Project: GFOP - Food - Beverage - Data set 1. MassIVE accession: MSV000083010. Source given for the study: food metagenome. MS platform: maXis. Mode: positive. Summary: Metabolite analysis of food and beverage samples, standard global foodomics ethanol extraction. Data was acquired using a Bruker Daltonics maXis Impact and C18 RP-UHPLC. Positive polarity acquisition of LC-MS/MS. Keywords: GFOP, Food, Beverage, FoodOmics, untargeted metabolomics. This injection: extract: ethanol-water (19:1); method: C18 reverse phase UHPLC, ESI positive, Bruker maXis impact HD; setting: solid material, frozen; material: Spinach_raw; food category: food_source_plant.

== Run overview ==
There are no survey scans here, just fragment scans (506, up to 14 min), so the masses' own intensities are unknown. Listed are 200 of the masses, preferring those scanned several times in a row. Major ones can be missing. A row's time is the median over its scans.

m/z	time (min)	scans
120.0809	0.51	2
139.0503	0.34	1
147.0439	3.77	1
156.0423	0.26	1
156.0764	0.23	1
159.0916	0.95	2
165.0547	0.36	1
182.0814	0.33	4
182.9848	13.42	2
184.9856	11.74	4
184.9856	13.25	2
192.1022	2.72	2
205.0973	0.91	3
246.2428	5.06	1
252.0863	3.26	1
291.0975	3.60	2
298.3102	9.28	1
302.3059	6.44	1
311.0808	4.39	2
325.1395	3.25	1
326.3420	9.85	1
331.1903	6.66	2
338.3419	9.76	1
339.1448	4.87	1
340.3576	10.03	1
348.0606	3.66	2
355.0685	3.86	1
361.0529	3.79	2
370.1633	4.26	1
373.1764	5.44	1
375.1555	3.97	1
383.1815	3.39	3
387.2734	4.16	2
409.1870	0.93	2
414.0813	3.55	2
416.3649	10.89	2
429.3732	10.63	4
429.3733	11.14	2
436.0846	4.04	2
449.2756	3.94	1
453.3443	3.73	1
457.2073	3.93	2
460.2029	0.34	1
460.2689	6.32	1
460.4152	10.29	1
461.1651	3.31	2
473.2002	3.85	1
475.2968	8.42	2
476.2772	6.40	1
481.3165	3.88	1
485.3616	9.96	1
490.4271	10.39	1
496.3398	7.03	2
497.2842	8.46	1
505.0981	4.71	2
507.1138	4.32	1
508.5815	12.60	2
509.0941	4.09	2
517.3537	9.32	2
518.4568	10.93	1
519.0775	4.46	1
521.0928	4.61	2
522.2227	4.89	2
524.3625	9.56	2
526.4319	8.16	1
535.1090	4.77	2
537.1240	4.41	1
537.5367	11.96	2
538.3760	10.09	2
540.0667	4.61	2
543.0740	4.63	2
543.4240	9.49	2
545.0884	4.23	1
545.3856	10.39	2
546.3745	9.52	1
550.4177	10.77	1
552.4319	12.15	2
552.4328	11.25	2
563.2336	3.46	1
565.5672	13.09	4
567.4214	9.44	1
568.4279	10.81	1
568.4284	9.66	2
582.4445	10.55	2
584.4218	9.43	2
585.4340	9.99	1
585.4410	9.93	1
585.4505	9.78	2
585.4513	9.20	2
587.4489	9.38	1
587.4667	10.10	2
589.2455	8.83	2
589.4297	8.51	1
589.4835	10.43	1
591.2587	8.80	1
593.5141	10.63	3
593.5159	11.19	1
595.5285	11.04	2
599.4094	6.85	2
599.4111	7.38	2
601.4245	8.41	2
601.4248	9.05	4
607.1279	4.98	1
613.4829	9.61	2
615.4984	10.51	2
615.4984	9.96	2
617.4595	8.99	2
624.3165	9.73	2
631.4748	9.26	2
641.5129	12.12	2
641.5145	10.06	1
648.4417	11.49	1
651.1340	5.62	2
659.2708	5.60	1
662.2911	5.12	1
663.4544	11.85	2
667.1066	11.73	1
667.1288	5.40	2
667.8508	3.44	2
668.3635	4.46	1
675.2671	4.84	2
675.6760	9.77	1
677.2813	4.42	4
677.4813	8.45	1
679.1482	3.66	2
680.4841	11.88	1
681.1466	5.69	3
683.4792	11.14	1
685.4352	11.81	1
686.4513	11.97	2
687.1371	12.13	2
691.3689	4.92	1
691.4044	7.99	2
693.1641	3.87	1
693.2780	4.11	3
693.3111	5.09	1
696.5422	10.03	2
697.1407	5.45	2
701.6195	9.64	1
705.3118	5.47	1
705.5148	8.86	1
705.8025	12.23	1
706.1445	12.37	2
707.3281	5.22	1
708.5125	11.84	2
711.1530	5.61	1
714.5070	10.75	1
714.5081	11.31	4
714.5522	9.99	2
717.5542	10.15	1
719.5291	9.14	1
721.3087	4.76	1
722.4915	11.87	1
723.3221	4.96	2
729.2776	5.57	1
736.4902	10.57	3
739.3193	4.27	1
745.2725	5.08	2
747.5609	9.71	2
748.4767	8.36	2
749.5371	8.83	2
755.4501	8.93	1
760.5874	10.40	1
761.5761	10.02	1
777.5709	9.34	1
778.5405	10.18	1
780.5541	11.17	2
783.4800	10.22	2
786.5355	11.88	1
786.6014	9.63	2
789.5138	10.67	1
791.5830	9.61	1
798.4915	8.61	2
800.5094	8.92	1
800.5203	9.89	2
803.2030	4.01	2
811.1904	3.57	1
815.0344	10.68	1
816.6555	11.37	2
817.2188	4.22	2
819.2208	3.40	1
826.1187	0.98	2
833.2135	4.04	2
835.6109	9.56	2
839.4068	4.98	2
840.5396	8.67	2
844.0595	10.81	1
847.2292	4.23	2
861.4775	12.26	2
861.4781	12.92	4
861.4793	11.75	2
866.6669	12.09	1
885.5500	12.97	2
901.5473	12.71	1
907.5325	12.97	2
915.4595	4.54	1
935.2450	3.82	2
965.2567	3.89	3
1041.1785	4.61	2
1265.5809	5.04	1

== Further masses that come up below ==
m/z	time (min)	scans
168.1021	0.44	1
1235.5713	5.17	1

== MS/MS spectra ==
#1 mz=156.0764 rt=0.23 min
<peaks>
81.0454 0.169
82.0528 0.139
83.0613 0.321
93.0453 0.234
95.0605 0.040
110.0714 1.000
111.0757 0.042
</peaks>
Putatively histidine (C6H9N3O2, [M+H]+): NC(Cc1cnc[nH]1)C(=O)O.
Annotated peaks:
  81.0454 C4H5N2+ (*Cc1cnc[nH]1)
  83.0613 C4H7N2+ (*Cc1cnc[nH]1)
  93.0453 C5H5N2+ (loss of CH5NO2)
  95.0605 C5H7N2+ (loss of CH3NO2)
  110.0714 C5H8N3+ histidine immonium

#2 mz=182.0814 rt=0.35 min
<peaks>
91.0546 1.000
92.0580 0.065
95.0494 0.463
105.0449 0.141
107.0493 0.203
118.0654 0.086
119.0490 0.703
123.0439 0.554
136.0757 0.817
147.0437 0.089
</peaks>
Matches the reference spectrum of Tyrosine. Formula C9H11NO3, ion [M+H]+, structure NC(Cc1ccc(O)cc1)C(=O)O. Isomers are not excluded. Belongs to Organic acids and derivatives > Carboxylic acids and derivatives.
Annotated peaks:
  91.0546 C7H7+ benzyl/tropylium
  95.0494 C6H7O+ (*c1ccc(O)cc1)
  107.0493 C7H7O+ hydroxybenzyl
  118.0654 C8H8N+ (loss of CH2O2 + H2O)
  119.0490 C8H7O+ (loss of CH5NO2)
  123.0439 C7H7O2+ (loss of C2H5NO)
  136.0757 C8H10NO+ tyrosine immonium
  147.0437 C9H7O2+ (loss of H2O + NH3)

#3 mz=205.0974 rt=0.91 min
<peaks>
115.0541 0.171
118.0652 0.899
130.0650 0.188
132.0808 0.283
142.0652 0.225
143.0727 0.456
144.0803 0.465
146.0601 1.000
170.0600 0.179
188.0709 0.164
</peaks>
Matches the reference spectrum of Tryptophan. Formula C11H12N2O2, ion [M+H]+, structure NC(Cc1c[nH]c2ccccc12)C(=O)O. Stereochemistry is not determined.
Annotated peaks:
  115.0541 C9H7+ (loss of C2H6N2O2)
  118.0652 C8H8N+ (*c1c[nH]c2ccccc12)
  130.0650 C9H8N+ indolylmethyl (quinolinium)
  132.0808 C9H10N+ (*Cc1c[nH]c2ccccc12)
  142.0652 C10H8N+ (loss of CH5NO2)
  143.0727 C10H9N+•
  144.0803 C10H10N+ (loss of CH3NO2)
  146.0601 C9H8NO+ (loss of C2H5NO)
  170.0600 C11H8NO+ (loss of H2O + NH3)
  188.0709 C11H10NO2+ (loss of NH3)

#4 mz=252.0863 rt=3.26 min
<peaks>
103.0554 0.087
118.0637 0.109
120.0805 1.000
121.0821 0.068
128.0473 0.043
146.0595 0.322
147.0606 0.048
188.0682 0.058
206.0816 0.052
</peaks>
[M+H]+ of C12H13NO5; best candidate, uncertain: n-carboxyacetyl-d-phenylalanine, O=C(O)CC(=O)NC(Cc1ccccc1)C(=O)O.
Chance of each structure for C12H13NO5 [M+H]+:
  n-carboxyacetyl-d-phenylalanine, O=C(O)CC(=O)NC(Cc1ccccc1)C(=O)O 0.52
  none of these 0.48
Annotated peaks:
  120.0805 C8H10N+
  146.0595 C9H8NO+
  206.0816 C11H12NO3+ (loss of CH2O2)

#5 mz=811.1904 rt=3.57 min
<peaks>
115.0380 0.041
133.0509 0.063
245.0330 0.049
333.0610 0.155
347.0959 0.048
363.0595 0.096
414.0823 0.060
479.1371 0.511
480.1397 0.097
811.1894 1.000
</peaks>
[M+Na]+ of C33H40O22; a weak lead is COc1c(O)cc2oc(-c3ccc(O)c(O)c3)c(OC3OC(COC4OC(CO)C(O)C(O)C4O)C(O)C(O)C3OC3OCC(O)(CO)C3O)c(=O)c2c1O or something close to it. Class: Flavonoids.
Chance of each structure for C33H40O22 [M+Na]+:
  COc1c(O)cc2oc(-c3ccc(O)c(O)c3)c(OC3OC(COC4OC(CO)C(O)C(O)C4O)C(O)C(O)C3OC3OCC(O)(CO)C3O)c(=O)c2c1O 0.28
  none of these 0.72
Annotated peaks:
  333.0610 C16H13O8+
  347.0959 C12H20NaO10+
  479.1371 C17H28NaO14+
  811.1894 C33H40NaO22+ (precursor)

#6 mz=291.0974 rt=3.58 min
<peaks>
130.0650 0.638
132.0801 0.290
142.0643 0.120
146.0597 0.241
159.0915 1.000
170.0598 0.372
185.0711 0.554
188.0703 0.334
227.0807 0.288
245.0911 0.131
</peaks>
[M+H]+ of C14H14N2O5; best candidate, uncertain: Malonyltryptophan, O=C(O)CC(=O)NC(Cc1c[nH]c2ccccc12)C(=O)O. Class: Carboxylic acids and derivatives.
Chance of each structure for C14H14N2O5 [M+H]+:
  Malonyltryptophan, O=C(O)CC(=O)NC(Cc1c[nH]c2ccccc12)C(=O)O 0.67
  none of these 0.33
Annotated peaks:
  130.0650 C9H8N+
  132.0801 C9H10N+
  142.0643 C10H8N+
  146.0597 C9H8NO+
  159.0915 C10H11N2+
  170.0598 C11H8NO+
  185.0711 C11H9N2O+
  188.0703 C11H10NO2+
  227.0807 C13H11N2O2+ (loss of CH2O2 + H2O)

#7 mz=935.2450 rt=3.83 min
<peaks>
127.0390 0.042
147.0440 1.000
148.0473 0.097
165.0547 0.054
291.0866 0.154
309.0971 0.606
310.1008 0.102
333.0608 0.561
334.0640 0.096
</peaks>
[M+H]+ of C42H46O24; a weak lead is COc1c(O)cc2oc(-c3ccc(O)c(O)c3)c(OC3OC(COC4OC(CO)C(O)C(O)C4OC(=O)C=Cc4ccc(O)cc4)C(O)C(O)C3OC3OCC(O)(CO)C3O)c(=O)c2c1O or something close to it.
Chance of each structure for C42H46O24 [M+H]+:
  COc1c(O)cc2oc(-c3ccc(O)c(O)c3)c(OC3OC(COC4OC(CO)C(O)C(O)C4OC(=O)C=Cc4ccc(O)cc4)C(O)C(O)C3OC3OCC(O)(CO)C3O)c(=O)c2c1O 0.12
  none of these 0.88
Annotated peaks:
  127.0390 C6H7O3+
  147.0440 C9H7O2+
  165.0547 C9H9O3+
  291.0866 C15H15O6+
  309.0971 C15H17O7+
  333.0608 C16H13O8+

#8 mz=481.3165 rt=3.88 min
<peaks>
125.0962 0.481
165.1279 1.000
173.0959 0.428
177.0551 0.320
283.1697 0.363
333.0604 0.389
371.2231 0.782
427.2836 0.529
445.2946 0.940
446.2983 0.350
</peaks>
Likely Ecdysterone, CC(C)(O)CCC(O)C(C)(O)C1CCC2(O)C3=CC(=O)C4CC(O)C(O)CC4(C)C3CCC12C or a close isomer (C27H44O7, [M+H]+). Class: Steroids and steroid derivatives.
Annotated peaks:
  125.0962 C8H13O+
  165.1279 C11H17O+
  173.0959 C12H13O+
  177.0551 C10H9O3+
  427.2836 C27H39O4+ (loss of 3 H2O)
  445.2946 C27H41O5+ (loss of 2 H2O)

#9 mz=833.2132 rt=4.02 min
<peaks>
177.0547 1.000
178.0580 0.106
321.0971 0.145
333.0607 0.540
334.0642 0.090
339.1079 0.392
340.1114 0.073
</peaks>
[M+H]+ of C38H40O21; a weak lead is COc1cc(C=CC(=O)OC2C(OCC3OC(Oc4c(-c5ccc(O)c(O)c5)oc5cc(O)c(OC)c(O)c5c4=O)C(O)C(O)C3O)OC(CO)C(O)C2O)ccc1O or something close to it. Class: Flavonoids.
Chance of each structure for C38H40O21 [M+H]+:
  COc1cc(C=CC(=O)OC2C(OCC3OC(Oc4c(-c5ccc(O)c(O)c5)oc5cc(O)c(OC)c(O)c5c4=O)C(O)C(O)C3O)OC(CO)C(O)C2O)ccc1O 0.15
  COc1cc(C=CC(=O)OC2C(OC3C(Oc4c(-c5ccc(O)c(O)c5)oc5cc(O)c(OC)c(O)c5c4=O)OC(CO)C(O)C3O)OC(CO)C(O)C2O)ccc1O (in silico) 0.04
  none of these 0.81
Annotated peaks:
  177.0547 C10H9O3+
  321.0971 C16H17O7+
  333.0607 C16H13O8+
  339.1079 C16H19O8+

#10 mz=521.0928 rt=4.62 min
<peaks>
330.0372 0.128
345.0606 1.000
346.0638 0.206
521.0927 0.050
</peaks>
[M+H]+ of C23H20O14; a weak lead is COc1c(-c2ccc(OC3OC(C(=O)O)C(O)C(O)C3O)c(O)c2)oc2cc3c(c(O)c2c1=O)OCO3 or something close to it. Class: Flavonoids.
Chance of each structure for C23H20O14 [M+H]+:
  COc1c(-c2ccc(OC3OC(C(=O)O)C(O)C(O)C3O)c(O)c2)oc2cc3c(c(O)c2c1=O)OCO3 0.24
  none of these 0.76
Annotated peaks:
  330.0372 C16H10O8+•
  345.0606 C17H13O8+
  521.0927 C23H21O14+ (precursor)

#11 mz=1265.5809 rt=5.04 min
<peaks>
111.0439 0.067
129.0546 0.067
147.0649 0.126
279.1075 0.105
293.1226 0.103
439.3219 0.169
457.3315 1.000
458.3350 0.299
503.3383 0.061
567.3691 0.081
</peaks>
[M+H]+ of C59H92O29; a weak lead is CC1OC(OC(=O)C23CCC(C)(C)CC2C2=CCC4C5(C)CC(O)C(OC6OC(C(=O)O)C(O)C(OC7OCC(O)C(O)C7O)C6O)C(C)(C(=O)O)C5CCC4(C)C2(C)CC3)C(OC2OC(C)C(OC3OC(CO)C(O)C(O)C3O)C(O)C2O)C(O)C1O or something close to it.
Annotated peaks:
  111.0439 C6H7O2+
  129.0546 C6H9O3+
  147.0649 C6H11O4+
  279.1075 C11H19O8+
  293.1226 C12H21O8+
  439.3219 C29H43O3+
  457.3315 C29H45O4+
  503.3383 C30H47O6+

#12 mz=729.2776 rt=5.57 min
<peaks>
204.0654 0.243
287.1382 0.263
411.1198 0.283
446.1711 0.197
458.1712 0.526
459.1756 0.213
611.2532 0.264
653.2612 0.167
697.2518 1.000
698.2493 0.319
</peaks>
Tentative: Sao-PxB (C38H40N4O11, [M+H]+), C=CC1=C(C)C(=Cc2[nH]c(C3c4[nH]c(Cc5[nH]c(C=O)c(C)c5CCOC(=O)CC(=O)O)c(C)c4C(=O)C3C(=O)OC)c(CCC(=O)O)c2C)NC1=O, or a close isomer.
Annotated peaks:
  204.0654 C11H10NO3+
  287.1382 C16H19N2O3+
  411.1198 C21H19N2O7+
  446.1711 C25H24N3O5+
  458.1712 C26H24N3O5+
  611.2532 C36H37NO8+•
  653.2612 C36H37N4O8+ (loss of C2H4O3)
  697.2518 C37H37N4O10+ (loss of CH4O)

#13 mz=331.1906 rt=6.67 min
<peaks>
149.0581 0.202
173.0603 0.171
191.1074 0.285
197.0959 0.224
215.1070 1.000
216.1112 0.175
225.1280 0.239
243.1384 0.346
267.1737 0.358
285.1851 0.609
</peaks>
[M+H]+ of C20H26O4. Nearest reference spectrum carnosol, CC(C)c1cc2c(c(O)c1O)C13CCCC(C)(C)C1CC2OC3=O; the fit is partial, so an isomer is as likely. Class: Prenol lipids.
Annotated peaks:
  173.0603 C11H9O2+
  191.1074 C12H15O2+
  197.0959 C14H13O+
  215.1070 C14H15O2+
  225.1280 C16H17O+
  243.1384 C16H19O2+ (loss of C4H8O2)
  267.1737 C19H23O+ (loss of CH2O2 + H2O)
  285.1851 C19H25O2+ (loss of CH2O2)

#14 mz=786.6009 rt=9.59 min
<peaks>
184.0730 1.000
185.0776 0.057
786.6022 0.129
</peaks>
[M+H]+ of PC 36:2, C44H84NO8P (rule-based lipid annotation).
Annotated peaks:
  184.0730 C5H15NO4P+
  786.6022 C44H85NO8P+ (precursor)

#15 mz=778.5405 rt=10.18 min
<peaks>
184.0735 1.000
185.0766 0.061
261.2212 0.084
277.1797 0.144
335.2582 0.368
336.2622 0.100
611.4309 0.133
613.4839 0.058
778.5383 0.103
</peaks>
PC 36:6, C44H76NO8P, [M+H]+; phosphatidylcholine by its class-specific fragments.
Annotated peaks:
  184.0735 C5H15NO4P+
  261.2212 C18H29O+
  277.1797 C17H25O3+
  335.2582 C21H35O3+
  613.4839 C39H65O5+
  778.5383 C44H77NO8P+ (precursor)

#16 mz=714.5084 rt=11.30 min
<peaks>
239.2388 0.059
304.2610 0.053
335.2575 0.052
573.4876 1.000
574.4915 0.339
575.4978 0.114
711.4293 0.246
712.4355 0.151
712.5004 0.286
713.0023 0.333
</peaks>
PE 34:3, C39H72NO8P, [M+H]+; phosphatidylethanolamine by its class-specific fragments.
Annotated peaks:
  335.2575 C21H35O3+
  573.4876 C37H65O4+

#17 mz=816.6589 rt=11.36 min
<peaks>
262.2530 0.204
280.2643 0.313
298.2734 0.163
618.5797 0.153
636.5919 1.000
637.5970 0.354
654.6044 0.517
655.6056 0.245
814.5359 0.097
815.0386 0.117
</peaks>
A weak lead: HexCer 40:1;O4, C46H89NO10, [M+H]+.
Annotated peaks:
  262.2530 C18H32N+
  280.2643 C18H34NO+
  298.2734 C18H36NO2+
  636.5919 C40H78NO4+
  654.6044 C40H80NO5+

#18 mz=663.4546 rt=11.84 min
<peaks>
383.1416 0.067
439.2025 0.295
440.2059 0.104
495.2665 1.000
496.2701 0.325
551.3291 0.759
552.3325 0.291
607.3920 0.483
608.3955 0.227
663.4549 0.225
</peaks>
[M+H]+ of Tris(2,4-di-tert-butylphenyl)phosphate (C42H63O4P); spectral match. CC(C)(C)c1ccc(OP(=O)(Oc2ccc(C(C)(C)C)cc2C(C)(C)C)Oc2ccc(C(C)(C)C)cc2C(C)(C)C)c(C(C)(C)C)c1 Isomers are not excluded.
Annotated peaks:
  383.1416 C22H24O4P+
  439.2025 C26H32O4P+
  495.2665 C30H40O4P+
  551.3291 C34H48O4P+
  607.3920 C38H56O4P+ (loss of C4H8)
  663.4549 C42H64O4P+ (precursor)

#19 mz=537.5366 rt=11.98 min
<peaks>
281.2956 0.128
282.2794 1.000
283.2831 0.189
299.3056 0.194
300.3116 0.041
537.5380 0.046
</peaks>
[M+H]+ of C34H68N2O2; a weak lead is N-[2-(hexadecanoylamino)ethyl]hexadecanamide, CCCCCCCCCCCCCCCC(=O)NCCNC(=O)CCCCCCCCCCCCCCC or something close to it. Class: Fatty Acyls.
Annotated peaks:
  281.2956 C18H37N2+
  282.2794 C18H36NO+
  299.3056 C18H39N2O+
  537.5380 C34H69N2O2+ (precursor)

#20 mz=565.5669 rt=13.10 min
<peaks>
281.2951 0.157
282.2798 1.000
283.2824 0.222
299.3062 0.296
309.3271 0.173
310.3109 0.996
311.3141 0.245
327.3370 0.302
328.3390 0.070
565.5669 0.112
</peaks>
[M+H]+ of C36H72N2O2; a weak lead is N-[2-(hexadecanoylamino)ethyl]octadecanamide, CCCCCCCCCCCCCCCCCC(=O)NCCNC(=O)CCCCCCCCCCCCCCC or something close to it.
Annotated peaks:
  281.2951 C18H37N2+
  282.2798 C18H36NO+
  299.3062 C18H39N2O+
  309.3271 C20H41N2+
  310.3109 C20H40NO+
  327.3370 C20H43N2O+
  565.5669 C36H73N2O2+ (precursor)

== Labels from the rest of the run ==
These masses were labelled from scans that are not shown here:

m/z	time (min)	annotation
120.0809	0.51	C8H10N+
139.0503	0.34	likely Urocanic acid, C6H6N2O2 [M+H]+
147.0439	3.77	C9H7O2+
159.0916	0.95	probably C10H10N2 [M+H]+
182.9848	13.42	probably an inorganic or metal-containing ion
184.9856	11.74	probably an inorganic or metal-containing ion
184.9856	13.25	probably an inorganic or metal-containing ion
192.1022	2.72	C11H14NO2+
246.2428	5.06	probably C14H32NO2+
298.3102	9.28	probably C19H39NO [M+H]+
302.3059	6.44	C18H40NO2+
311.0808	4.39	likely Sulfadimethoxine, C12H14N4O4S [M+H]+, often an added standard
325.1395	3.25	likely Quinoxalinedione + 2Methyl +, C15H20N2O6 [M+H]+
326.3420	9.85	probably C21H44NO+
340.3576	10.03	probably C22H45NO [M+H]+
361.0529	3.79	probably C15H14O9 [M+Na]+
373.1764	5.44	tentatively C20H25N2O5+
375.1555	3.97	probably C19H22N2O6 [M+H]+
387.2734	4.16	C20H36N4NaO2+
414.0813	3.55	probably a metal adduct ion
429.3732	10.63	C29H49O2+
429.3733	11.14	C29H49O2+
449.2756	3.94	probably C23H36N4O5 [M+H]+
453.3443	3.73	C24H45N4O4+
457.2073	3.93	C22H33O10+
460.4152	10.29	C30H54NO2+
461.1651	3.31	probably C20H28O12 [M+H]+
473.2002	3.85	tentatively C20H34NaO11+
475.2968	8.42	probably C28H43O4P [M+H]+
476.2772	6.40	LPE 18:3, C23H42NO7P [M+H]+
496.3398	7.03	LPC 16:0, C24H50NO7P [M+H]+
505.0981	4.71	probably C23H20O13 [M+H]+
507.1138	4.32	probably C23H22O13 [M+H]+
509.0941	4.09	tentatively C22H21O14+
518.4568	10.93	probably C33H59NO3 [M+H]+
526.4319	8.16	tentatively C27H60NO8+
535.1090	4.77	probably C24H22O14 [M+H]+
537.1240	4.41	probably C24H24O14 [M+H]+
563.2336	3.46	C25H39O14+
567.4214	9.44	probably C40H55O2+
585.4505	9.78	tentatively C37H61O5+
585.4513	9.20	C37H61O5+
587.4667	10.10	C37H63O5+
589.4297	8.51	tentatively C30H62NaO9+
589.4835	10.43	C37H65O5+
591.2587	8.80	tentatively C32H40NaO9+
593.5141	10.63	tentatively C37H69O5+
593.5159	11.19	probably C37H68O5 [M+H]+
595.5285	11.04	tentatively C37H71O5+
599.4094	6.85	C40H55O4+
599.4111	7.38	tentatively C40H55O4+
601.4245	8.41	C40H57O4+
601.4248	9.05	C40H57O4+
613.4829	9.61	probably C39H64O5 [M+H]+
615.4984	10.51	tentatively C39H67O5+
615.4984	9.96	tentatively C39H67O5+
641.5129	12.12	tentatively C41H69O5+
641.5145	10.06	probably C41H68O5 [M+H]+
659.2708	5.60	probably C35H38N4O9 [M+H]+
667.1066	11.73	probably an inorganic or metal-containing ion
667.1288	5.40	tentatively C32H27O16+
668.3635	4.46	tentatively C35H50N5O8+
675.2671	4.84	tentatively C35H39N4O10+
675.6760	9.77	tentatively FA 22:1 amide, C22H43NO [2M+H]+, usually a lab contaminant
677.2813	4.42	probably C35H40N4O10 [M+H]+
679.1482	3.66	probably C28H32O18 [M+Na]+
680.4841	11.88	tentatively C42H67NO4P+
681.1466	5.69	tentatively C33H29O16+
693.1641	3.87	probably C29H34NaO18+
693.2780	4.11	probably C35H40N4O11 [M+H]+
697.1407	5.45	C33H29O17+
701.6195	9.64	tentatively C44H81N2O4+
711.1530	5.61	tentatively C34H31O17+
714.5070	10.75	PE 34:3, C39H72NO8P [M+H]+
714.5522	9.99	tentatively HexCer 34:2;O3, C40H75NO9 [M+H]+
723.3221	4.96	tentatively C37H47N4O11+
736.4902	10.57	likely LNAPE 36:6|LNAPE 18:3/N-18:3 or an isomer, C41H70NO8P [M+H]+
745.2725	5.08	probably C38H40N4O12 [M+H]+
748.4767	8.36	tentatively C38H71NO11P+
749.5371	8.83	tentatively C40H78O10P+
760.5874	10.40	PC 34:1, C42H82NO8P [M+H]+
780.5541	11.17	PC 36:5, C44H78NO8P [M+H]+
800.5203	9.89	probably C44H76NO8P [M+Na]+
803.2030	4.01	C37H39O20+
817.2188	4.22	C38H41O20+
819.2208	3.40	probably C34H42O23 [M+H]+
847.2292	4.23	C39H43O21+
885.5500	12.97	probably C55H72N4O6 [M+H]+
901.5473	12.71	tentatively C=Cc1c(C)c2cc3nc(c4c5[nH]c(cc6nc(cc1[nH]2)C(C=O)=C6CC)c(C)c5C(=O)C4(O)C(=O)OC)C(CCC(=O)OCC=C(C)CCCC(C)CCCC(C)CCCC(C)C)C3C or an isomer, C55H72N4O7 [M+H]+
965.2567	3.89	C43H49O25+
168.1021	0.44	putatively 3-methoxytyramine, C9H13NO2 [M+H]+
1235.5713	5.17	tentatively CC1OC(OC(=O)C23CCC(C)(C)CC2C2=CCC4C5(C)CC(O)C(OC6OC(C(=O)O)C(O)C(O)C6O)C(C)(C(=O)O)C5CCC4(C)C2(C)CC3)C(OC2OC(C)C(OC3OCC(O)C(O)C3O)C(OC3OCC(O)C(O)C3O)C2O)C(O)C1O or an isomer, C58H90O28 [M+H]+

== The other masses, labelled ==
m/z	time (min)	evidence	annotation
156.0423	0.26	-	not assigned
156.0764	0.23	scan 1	putatively histidine, C6H9N3O2 [M+H]+
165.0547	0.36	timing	probably [M+H-NH3]+ of the molecule that gives 182.0814 (putatively Tyrosine)
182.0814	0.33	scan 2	putatively Tyrosine, C9H11NO3 [M+H]+
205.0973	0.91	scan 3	putatively Tryptophan, C11H12N2O2 [M+H]+
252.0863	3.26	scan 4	tentatively n-carboxyacetyl-d-phenylalanine, C12H13NO5 [M+H]+
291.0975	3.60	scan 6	tentatively Malonyltryptophan, C14H14N2O5 [M+H]+
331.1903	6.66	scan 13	tentatively carnosol or an isomer, C20H26O4 [M+H]+
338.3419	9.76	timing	probably [M+H]+ of the molecule that gives 675.6760 (tentatively FA 22:1 amide), usually a lab contaminant
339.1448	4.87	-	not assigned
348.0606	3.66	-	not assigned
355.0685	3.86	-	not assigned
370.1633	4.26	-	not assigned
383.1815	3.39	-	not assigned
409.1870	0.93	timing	probably [2M+H]+ of the molecule that gives 205.0973 (putatively Tryptophan)
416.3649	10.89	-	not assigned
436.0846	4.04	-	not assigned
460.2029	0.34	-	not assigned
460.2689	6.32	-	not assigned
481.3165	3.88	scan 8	likely Ecdysterone or an isomer, C27H44O7 [M+H]+
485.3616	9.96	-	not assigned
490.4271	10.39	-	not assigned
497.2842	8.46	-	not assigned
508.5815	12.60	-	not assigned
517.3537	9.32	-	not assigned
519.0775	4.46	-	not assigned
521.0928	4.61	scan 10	tentatively COc1c(-c2ccc(OC3OC(C(=O)O)C(O)C(O)C3O)c(O)c2)oc2cc3c(c(O)c2c1=O)OCO3 or an isomer, C23H20O14 [M+H]+
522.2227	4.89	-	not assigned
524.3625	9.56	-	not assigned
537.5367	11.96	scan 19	tentatively N-[2-(hexadecanoylamino)ethyl]hexadecanamide or an isomer, C34H68N2O2 [M+H]+, usually a lab contaminant
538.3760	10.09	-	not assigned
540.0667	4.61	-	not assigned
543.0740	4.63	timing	probably [M+Na]+ of the molecule that gives 521.0928 (C23H20O14)
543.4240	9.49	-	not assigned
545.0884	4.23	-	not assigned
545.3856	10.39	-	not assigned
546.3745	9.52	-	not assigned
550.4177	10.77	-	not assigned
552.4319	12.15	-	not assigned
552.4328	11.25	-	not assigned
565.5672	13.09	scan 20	tentatively N-[2-(hexadecanoylamino)ethyl]octadecanamide or an isomer, C36H72N2O2 [M+H]+, usually a lab contaminant
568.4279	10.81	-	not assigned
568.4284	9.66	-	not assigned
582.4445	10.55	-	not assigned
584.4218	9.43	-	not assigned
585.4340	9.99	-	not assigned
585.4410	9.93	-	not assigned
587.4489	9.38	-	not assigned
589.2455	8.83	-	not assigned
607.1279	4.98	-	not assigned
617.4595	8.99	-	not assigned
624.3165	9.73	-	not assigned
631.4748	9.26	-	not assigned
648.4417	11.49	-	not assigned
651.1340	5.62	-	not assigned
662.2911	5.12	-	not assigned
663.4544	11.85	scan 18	putatively Tris(2,4-di-tert-butylphenyl)phosphate, C42H63O4P [M+H]+, usually a lab contaminant
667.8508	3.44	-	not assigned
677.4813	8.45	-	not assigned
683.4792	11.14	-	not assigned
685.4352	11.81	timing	probably [M+Na]+ of the molecule that gives 663.4544 (putatively Tris(2,4-di-tert-butylphenyl)phosphate), usually a lab contaminant
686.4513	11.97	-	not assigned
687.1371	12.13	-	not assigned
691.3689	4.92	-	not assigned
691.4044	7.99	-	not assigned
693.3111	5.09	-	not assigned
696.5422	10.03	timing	probably [M+H-H2O]+ of the molecule that gives 714.5522 (tentatively HexCer 34:2;O3)
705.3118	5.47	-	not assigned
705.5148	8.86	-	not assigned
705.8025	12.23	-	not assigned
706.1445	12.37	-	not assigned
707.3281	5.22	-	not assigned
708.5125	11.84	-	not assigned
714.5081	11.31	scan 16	PE 34:3, C39H72NO8P [M+H]+
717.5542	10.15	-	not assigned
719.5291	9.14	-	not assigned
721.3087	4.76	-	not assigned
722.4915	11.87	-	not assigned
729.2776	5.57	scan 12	tentatively Sao-PxB or an isomer, C38H40N4O11 [M+H]+
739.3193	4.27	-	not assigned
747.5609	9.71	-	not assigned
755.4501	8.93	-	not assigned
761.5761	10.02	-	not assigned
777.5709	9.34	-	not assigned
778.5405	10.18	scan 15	PC 36:6, C44H76NO8P [M+H]+
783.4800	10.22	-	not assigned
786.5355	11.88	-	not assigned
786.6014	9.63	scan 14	PC 36:2, C44H84NO8P [M+H]+
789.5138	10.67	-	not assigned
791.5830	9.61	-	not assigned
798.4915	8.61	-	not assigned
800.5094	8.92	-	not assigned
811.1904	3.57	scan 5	tentatively COc1c(O)cc2oc(-c3ccc(O)c(O)c3)c(OC3OC(COC4OC(CO)C(O)C(O)C4O)C(O)C(O)C3OC3OCC(O)(CO)C3O)c(=O)c2c1O or an isomer, C33H40O22 [M+Na]+
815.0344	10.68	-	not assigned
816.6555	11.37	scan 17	tentatively HexCer 40:1;O4, C46H89NO10 [M+H]+
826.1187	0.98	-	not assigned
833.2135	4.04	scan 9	tentatively COc1cc(C=CC(=O)OC2C(OCC3OC(Oc4c(-c5ccc(O)c(O)c5)oc5cc(O)c(OC)c(O)c5c4=O)C(O)C(O)C3O)OC(CO)C(O)C2O)ccc1O or an isomer, C38H40O21 [M+H]+
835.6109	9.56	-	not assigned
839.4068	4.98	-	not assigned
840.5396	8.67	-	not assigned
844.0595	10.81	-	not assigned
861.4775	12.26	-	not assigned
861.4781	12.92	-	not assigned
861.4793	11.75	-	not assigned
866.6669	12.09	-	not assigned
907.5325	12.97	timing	probably [M+Na]+ of the molecule that gives 885.5500 (C55H72N4O6)
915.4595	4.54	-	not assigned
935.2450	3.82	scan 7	tentatively COc1c(O)cc2oc(-c3ccc(O)c(O)c3)c(OC3OC(COC4OC(CO)C(O)C(O)C4OC(=O)C=Cc4ccc(O)cc4)C(O)C(O)C3OC3OCC(O)(CO)C3O)c(=O)c2c1O or an isomer, C42H46O24 [M+H]+
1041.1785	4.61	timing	probably [2M+H]+ of the molecule that gives 521.0928 (C23H20O14)
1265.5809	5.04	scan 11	tentatively CC1OC(OC(=O)C23CCC(C)(C)CC2C2=CCC4C5(C)CC(O)C(OC6OC(C(=O)O)C(O)C(OC7OCC(O)C(O)C7O)C6O)C(C)(C(=O)O)C5CCC4(C)C2(C)CC3)C(OC2OC(C)C(OC3OC(CO)C(O)C(O)C3O)C(O)C2O)C(O)C1O or an isomer, C59H92O29 [M+H]+

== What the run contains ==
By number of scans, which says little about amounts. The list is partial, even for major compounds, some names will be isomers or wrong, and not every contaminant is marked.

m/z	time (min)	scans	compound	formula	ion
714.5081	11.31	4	PE 34:3	C39H72NO8P	[M+H]+
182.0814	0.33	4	putatively Tyrosine	C9H11NO3	[M+H]+
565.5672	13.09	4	tentatively N-[2-(hexadecanoylamino)ethyl]octadecanamide or an isomer, usually a lab contaminant	C36H72N2O2	[M+H]+
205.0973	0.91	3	putatively Tryptophan	C11H12N2O2	[M+H]+
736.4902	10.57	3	likely LNAPE 36:6|LNAPE 18:3/N-18:3 or an isomer	C41H70NO8P	[M+H]+
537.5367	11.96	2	tentatively N-[2-(hexadecanoylamino)ethyl]hexadecanamide or an isomer, usually a lab contaminant	C34H68N2O2	[M+H]+
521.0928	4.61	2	tentatively COc1c(-c2ccc(OC3OC(C(=O)O)C(O)C(O)C3O)c(O)c2)oc2cc3c(c(O)c2c1=O)OCO3 or an isomer	C23H20O14	[M+H]+
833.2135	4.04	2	tentatively COc1cc(C=CC(=O)OC2C(OCC3OC(Oc4c(-c5ccc(O)c(O)c5)oc5cc(O)c(OC)c(O)c5c4=O)C(O)C(O)C3O)OC(CO)C(O)C2O)ccc1O or an isomer	C38H40O21	[M+H]+
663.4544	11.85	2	putatively Tris(2,4-di-tert-butylphenyl)phosphate, usually a lab contaminant	C42H63O4P	[M+H]+
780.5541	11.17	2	PC 36:5	C44H78NO8P	[M+H]+
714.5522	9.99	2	tentatively HexCer 34:2;O3	C40H75NO9	[M+H]+
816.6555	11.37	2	tentatively HexCer 40:1;O4	C46H89NO10	[M+H]+
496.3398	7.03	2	LPC 16:0	C24H50NO7P	[M+H]+
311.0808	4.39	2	likely Sulfadimethoxine, often an added standard	C12H14N4O4S	[M+H]+
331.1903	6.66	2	tentatively carnosol or an isomer	C20H26O4	[M+H]+
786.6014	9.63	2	PC 36:2	C44H84NO8P	[M+H]+
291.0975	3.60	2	tentatively Malonyltryptophan	C14H14N2O5	[M+H]+
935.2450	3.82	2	tentatively COc1c(O)cc2oc(-c3ccc(O)c(O)c3)c(OC3OC(COC4OC(CO)C(O)C(O)C4OC(=O)C=Cc4ccc(O)cc4)C(O)C(O)C3OC3OCC(O)(CO)C3O)c(=O)c2c1O or an isomer	C42H46O24	[M+H]+
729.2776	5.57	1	tentatively Sao-PxB or an isomer	C38H40N4O11	[M+H]+
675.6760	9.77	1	tentatively FA 22:1 amide, usually a lab contaminant	C22H43NO	[2M+H]+
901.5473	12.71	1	tentatively C=Cc1c(C)c2cc3nc(c4c5[nH]c(cc6nc(cc1[nH]2)C(C=O)=C6CC)c(C)c5C(=O)C4(O)C(=O)OC)C(CCC(=O)OCC=C(C)CCCC(C)CCCC(C)CCCC(C)C)C3C or an isomer	C55H72N4O7	[M+H]+
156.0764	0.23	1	putatively histidine	C6H9N3O2	[M+H]+
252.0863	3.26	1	tentatively n-carboxyacetyl-d-phenylalanine	C12H13NO5	[M+H]+
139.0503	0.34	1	likely Urocanic acid	C6H6N2O2	[M+H]+
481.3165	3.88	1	likely Ecdysterone or an isomer	C27H44O7	[M+H]+
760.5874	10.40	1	PC 34:1	C42H82NO8P	[M+H]+
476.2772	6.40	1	LPE 18:3	C23H42NO7P	[M+H]+
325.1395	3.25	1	likely Quinoxalinedione + 2Methyl +	C15H20N2O6	[M+H]+
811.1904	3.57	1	tentatively COc1c(O)cc2oc(-c3ccc(O)c(O)c3)c(OC3OC(COC4OC(CO)C(O)C(O)C4O)C(O)C(O)C3OC3OCC(O)(CO)C3O)c(=O)c2c1O or an isomer	C33H40O22	[M+Na]+
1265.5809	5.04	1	tentatively CC1OC(OC(=O)C23CCC(C)(C)CC2C2=CCC4C5(C)CC(O)C(OC6OC(C(=O)O)C(O)C(OC7OCC(O)C(O)C7O)C6O)C(C)(C(=O)O)C5CCC4(C)C2(C)CC3)C(OC2OC(C)C(OC3OC(CO)C(O)C(O)C3O)C(O)C2O)C(O)C1O or an isomer	C59H92O29	[M+H]+
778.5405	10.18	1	PC 36:6	C44H76NO8P	[M+H]+
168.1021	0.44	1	putatively 3-methoxytyramine	C9H13NO2	[M+H]+
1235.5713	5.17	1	tentatively CC1OC(OC(=O)C23CCC(C)(C)CC2C2=CCC4C5(C)CC(O)C(OC6OC(C(=O)O)C(O)C(O)C6O)C(C)(C(=O)O)C5CCC4(C)C2(C)CC3)C(OC2OC(C)C(OC3OCC(O)C(O)C3O)C(OC3OCC(O)C(O)C3O)C2O)C(O)C1O or an isomer	C58H90O28	[M+H]+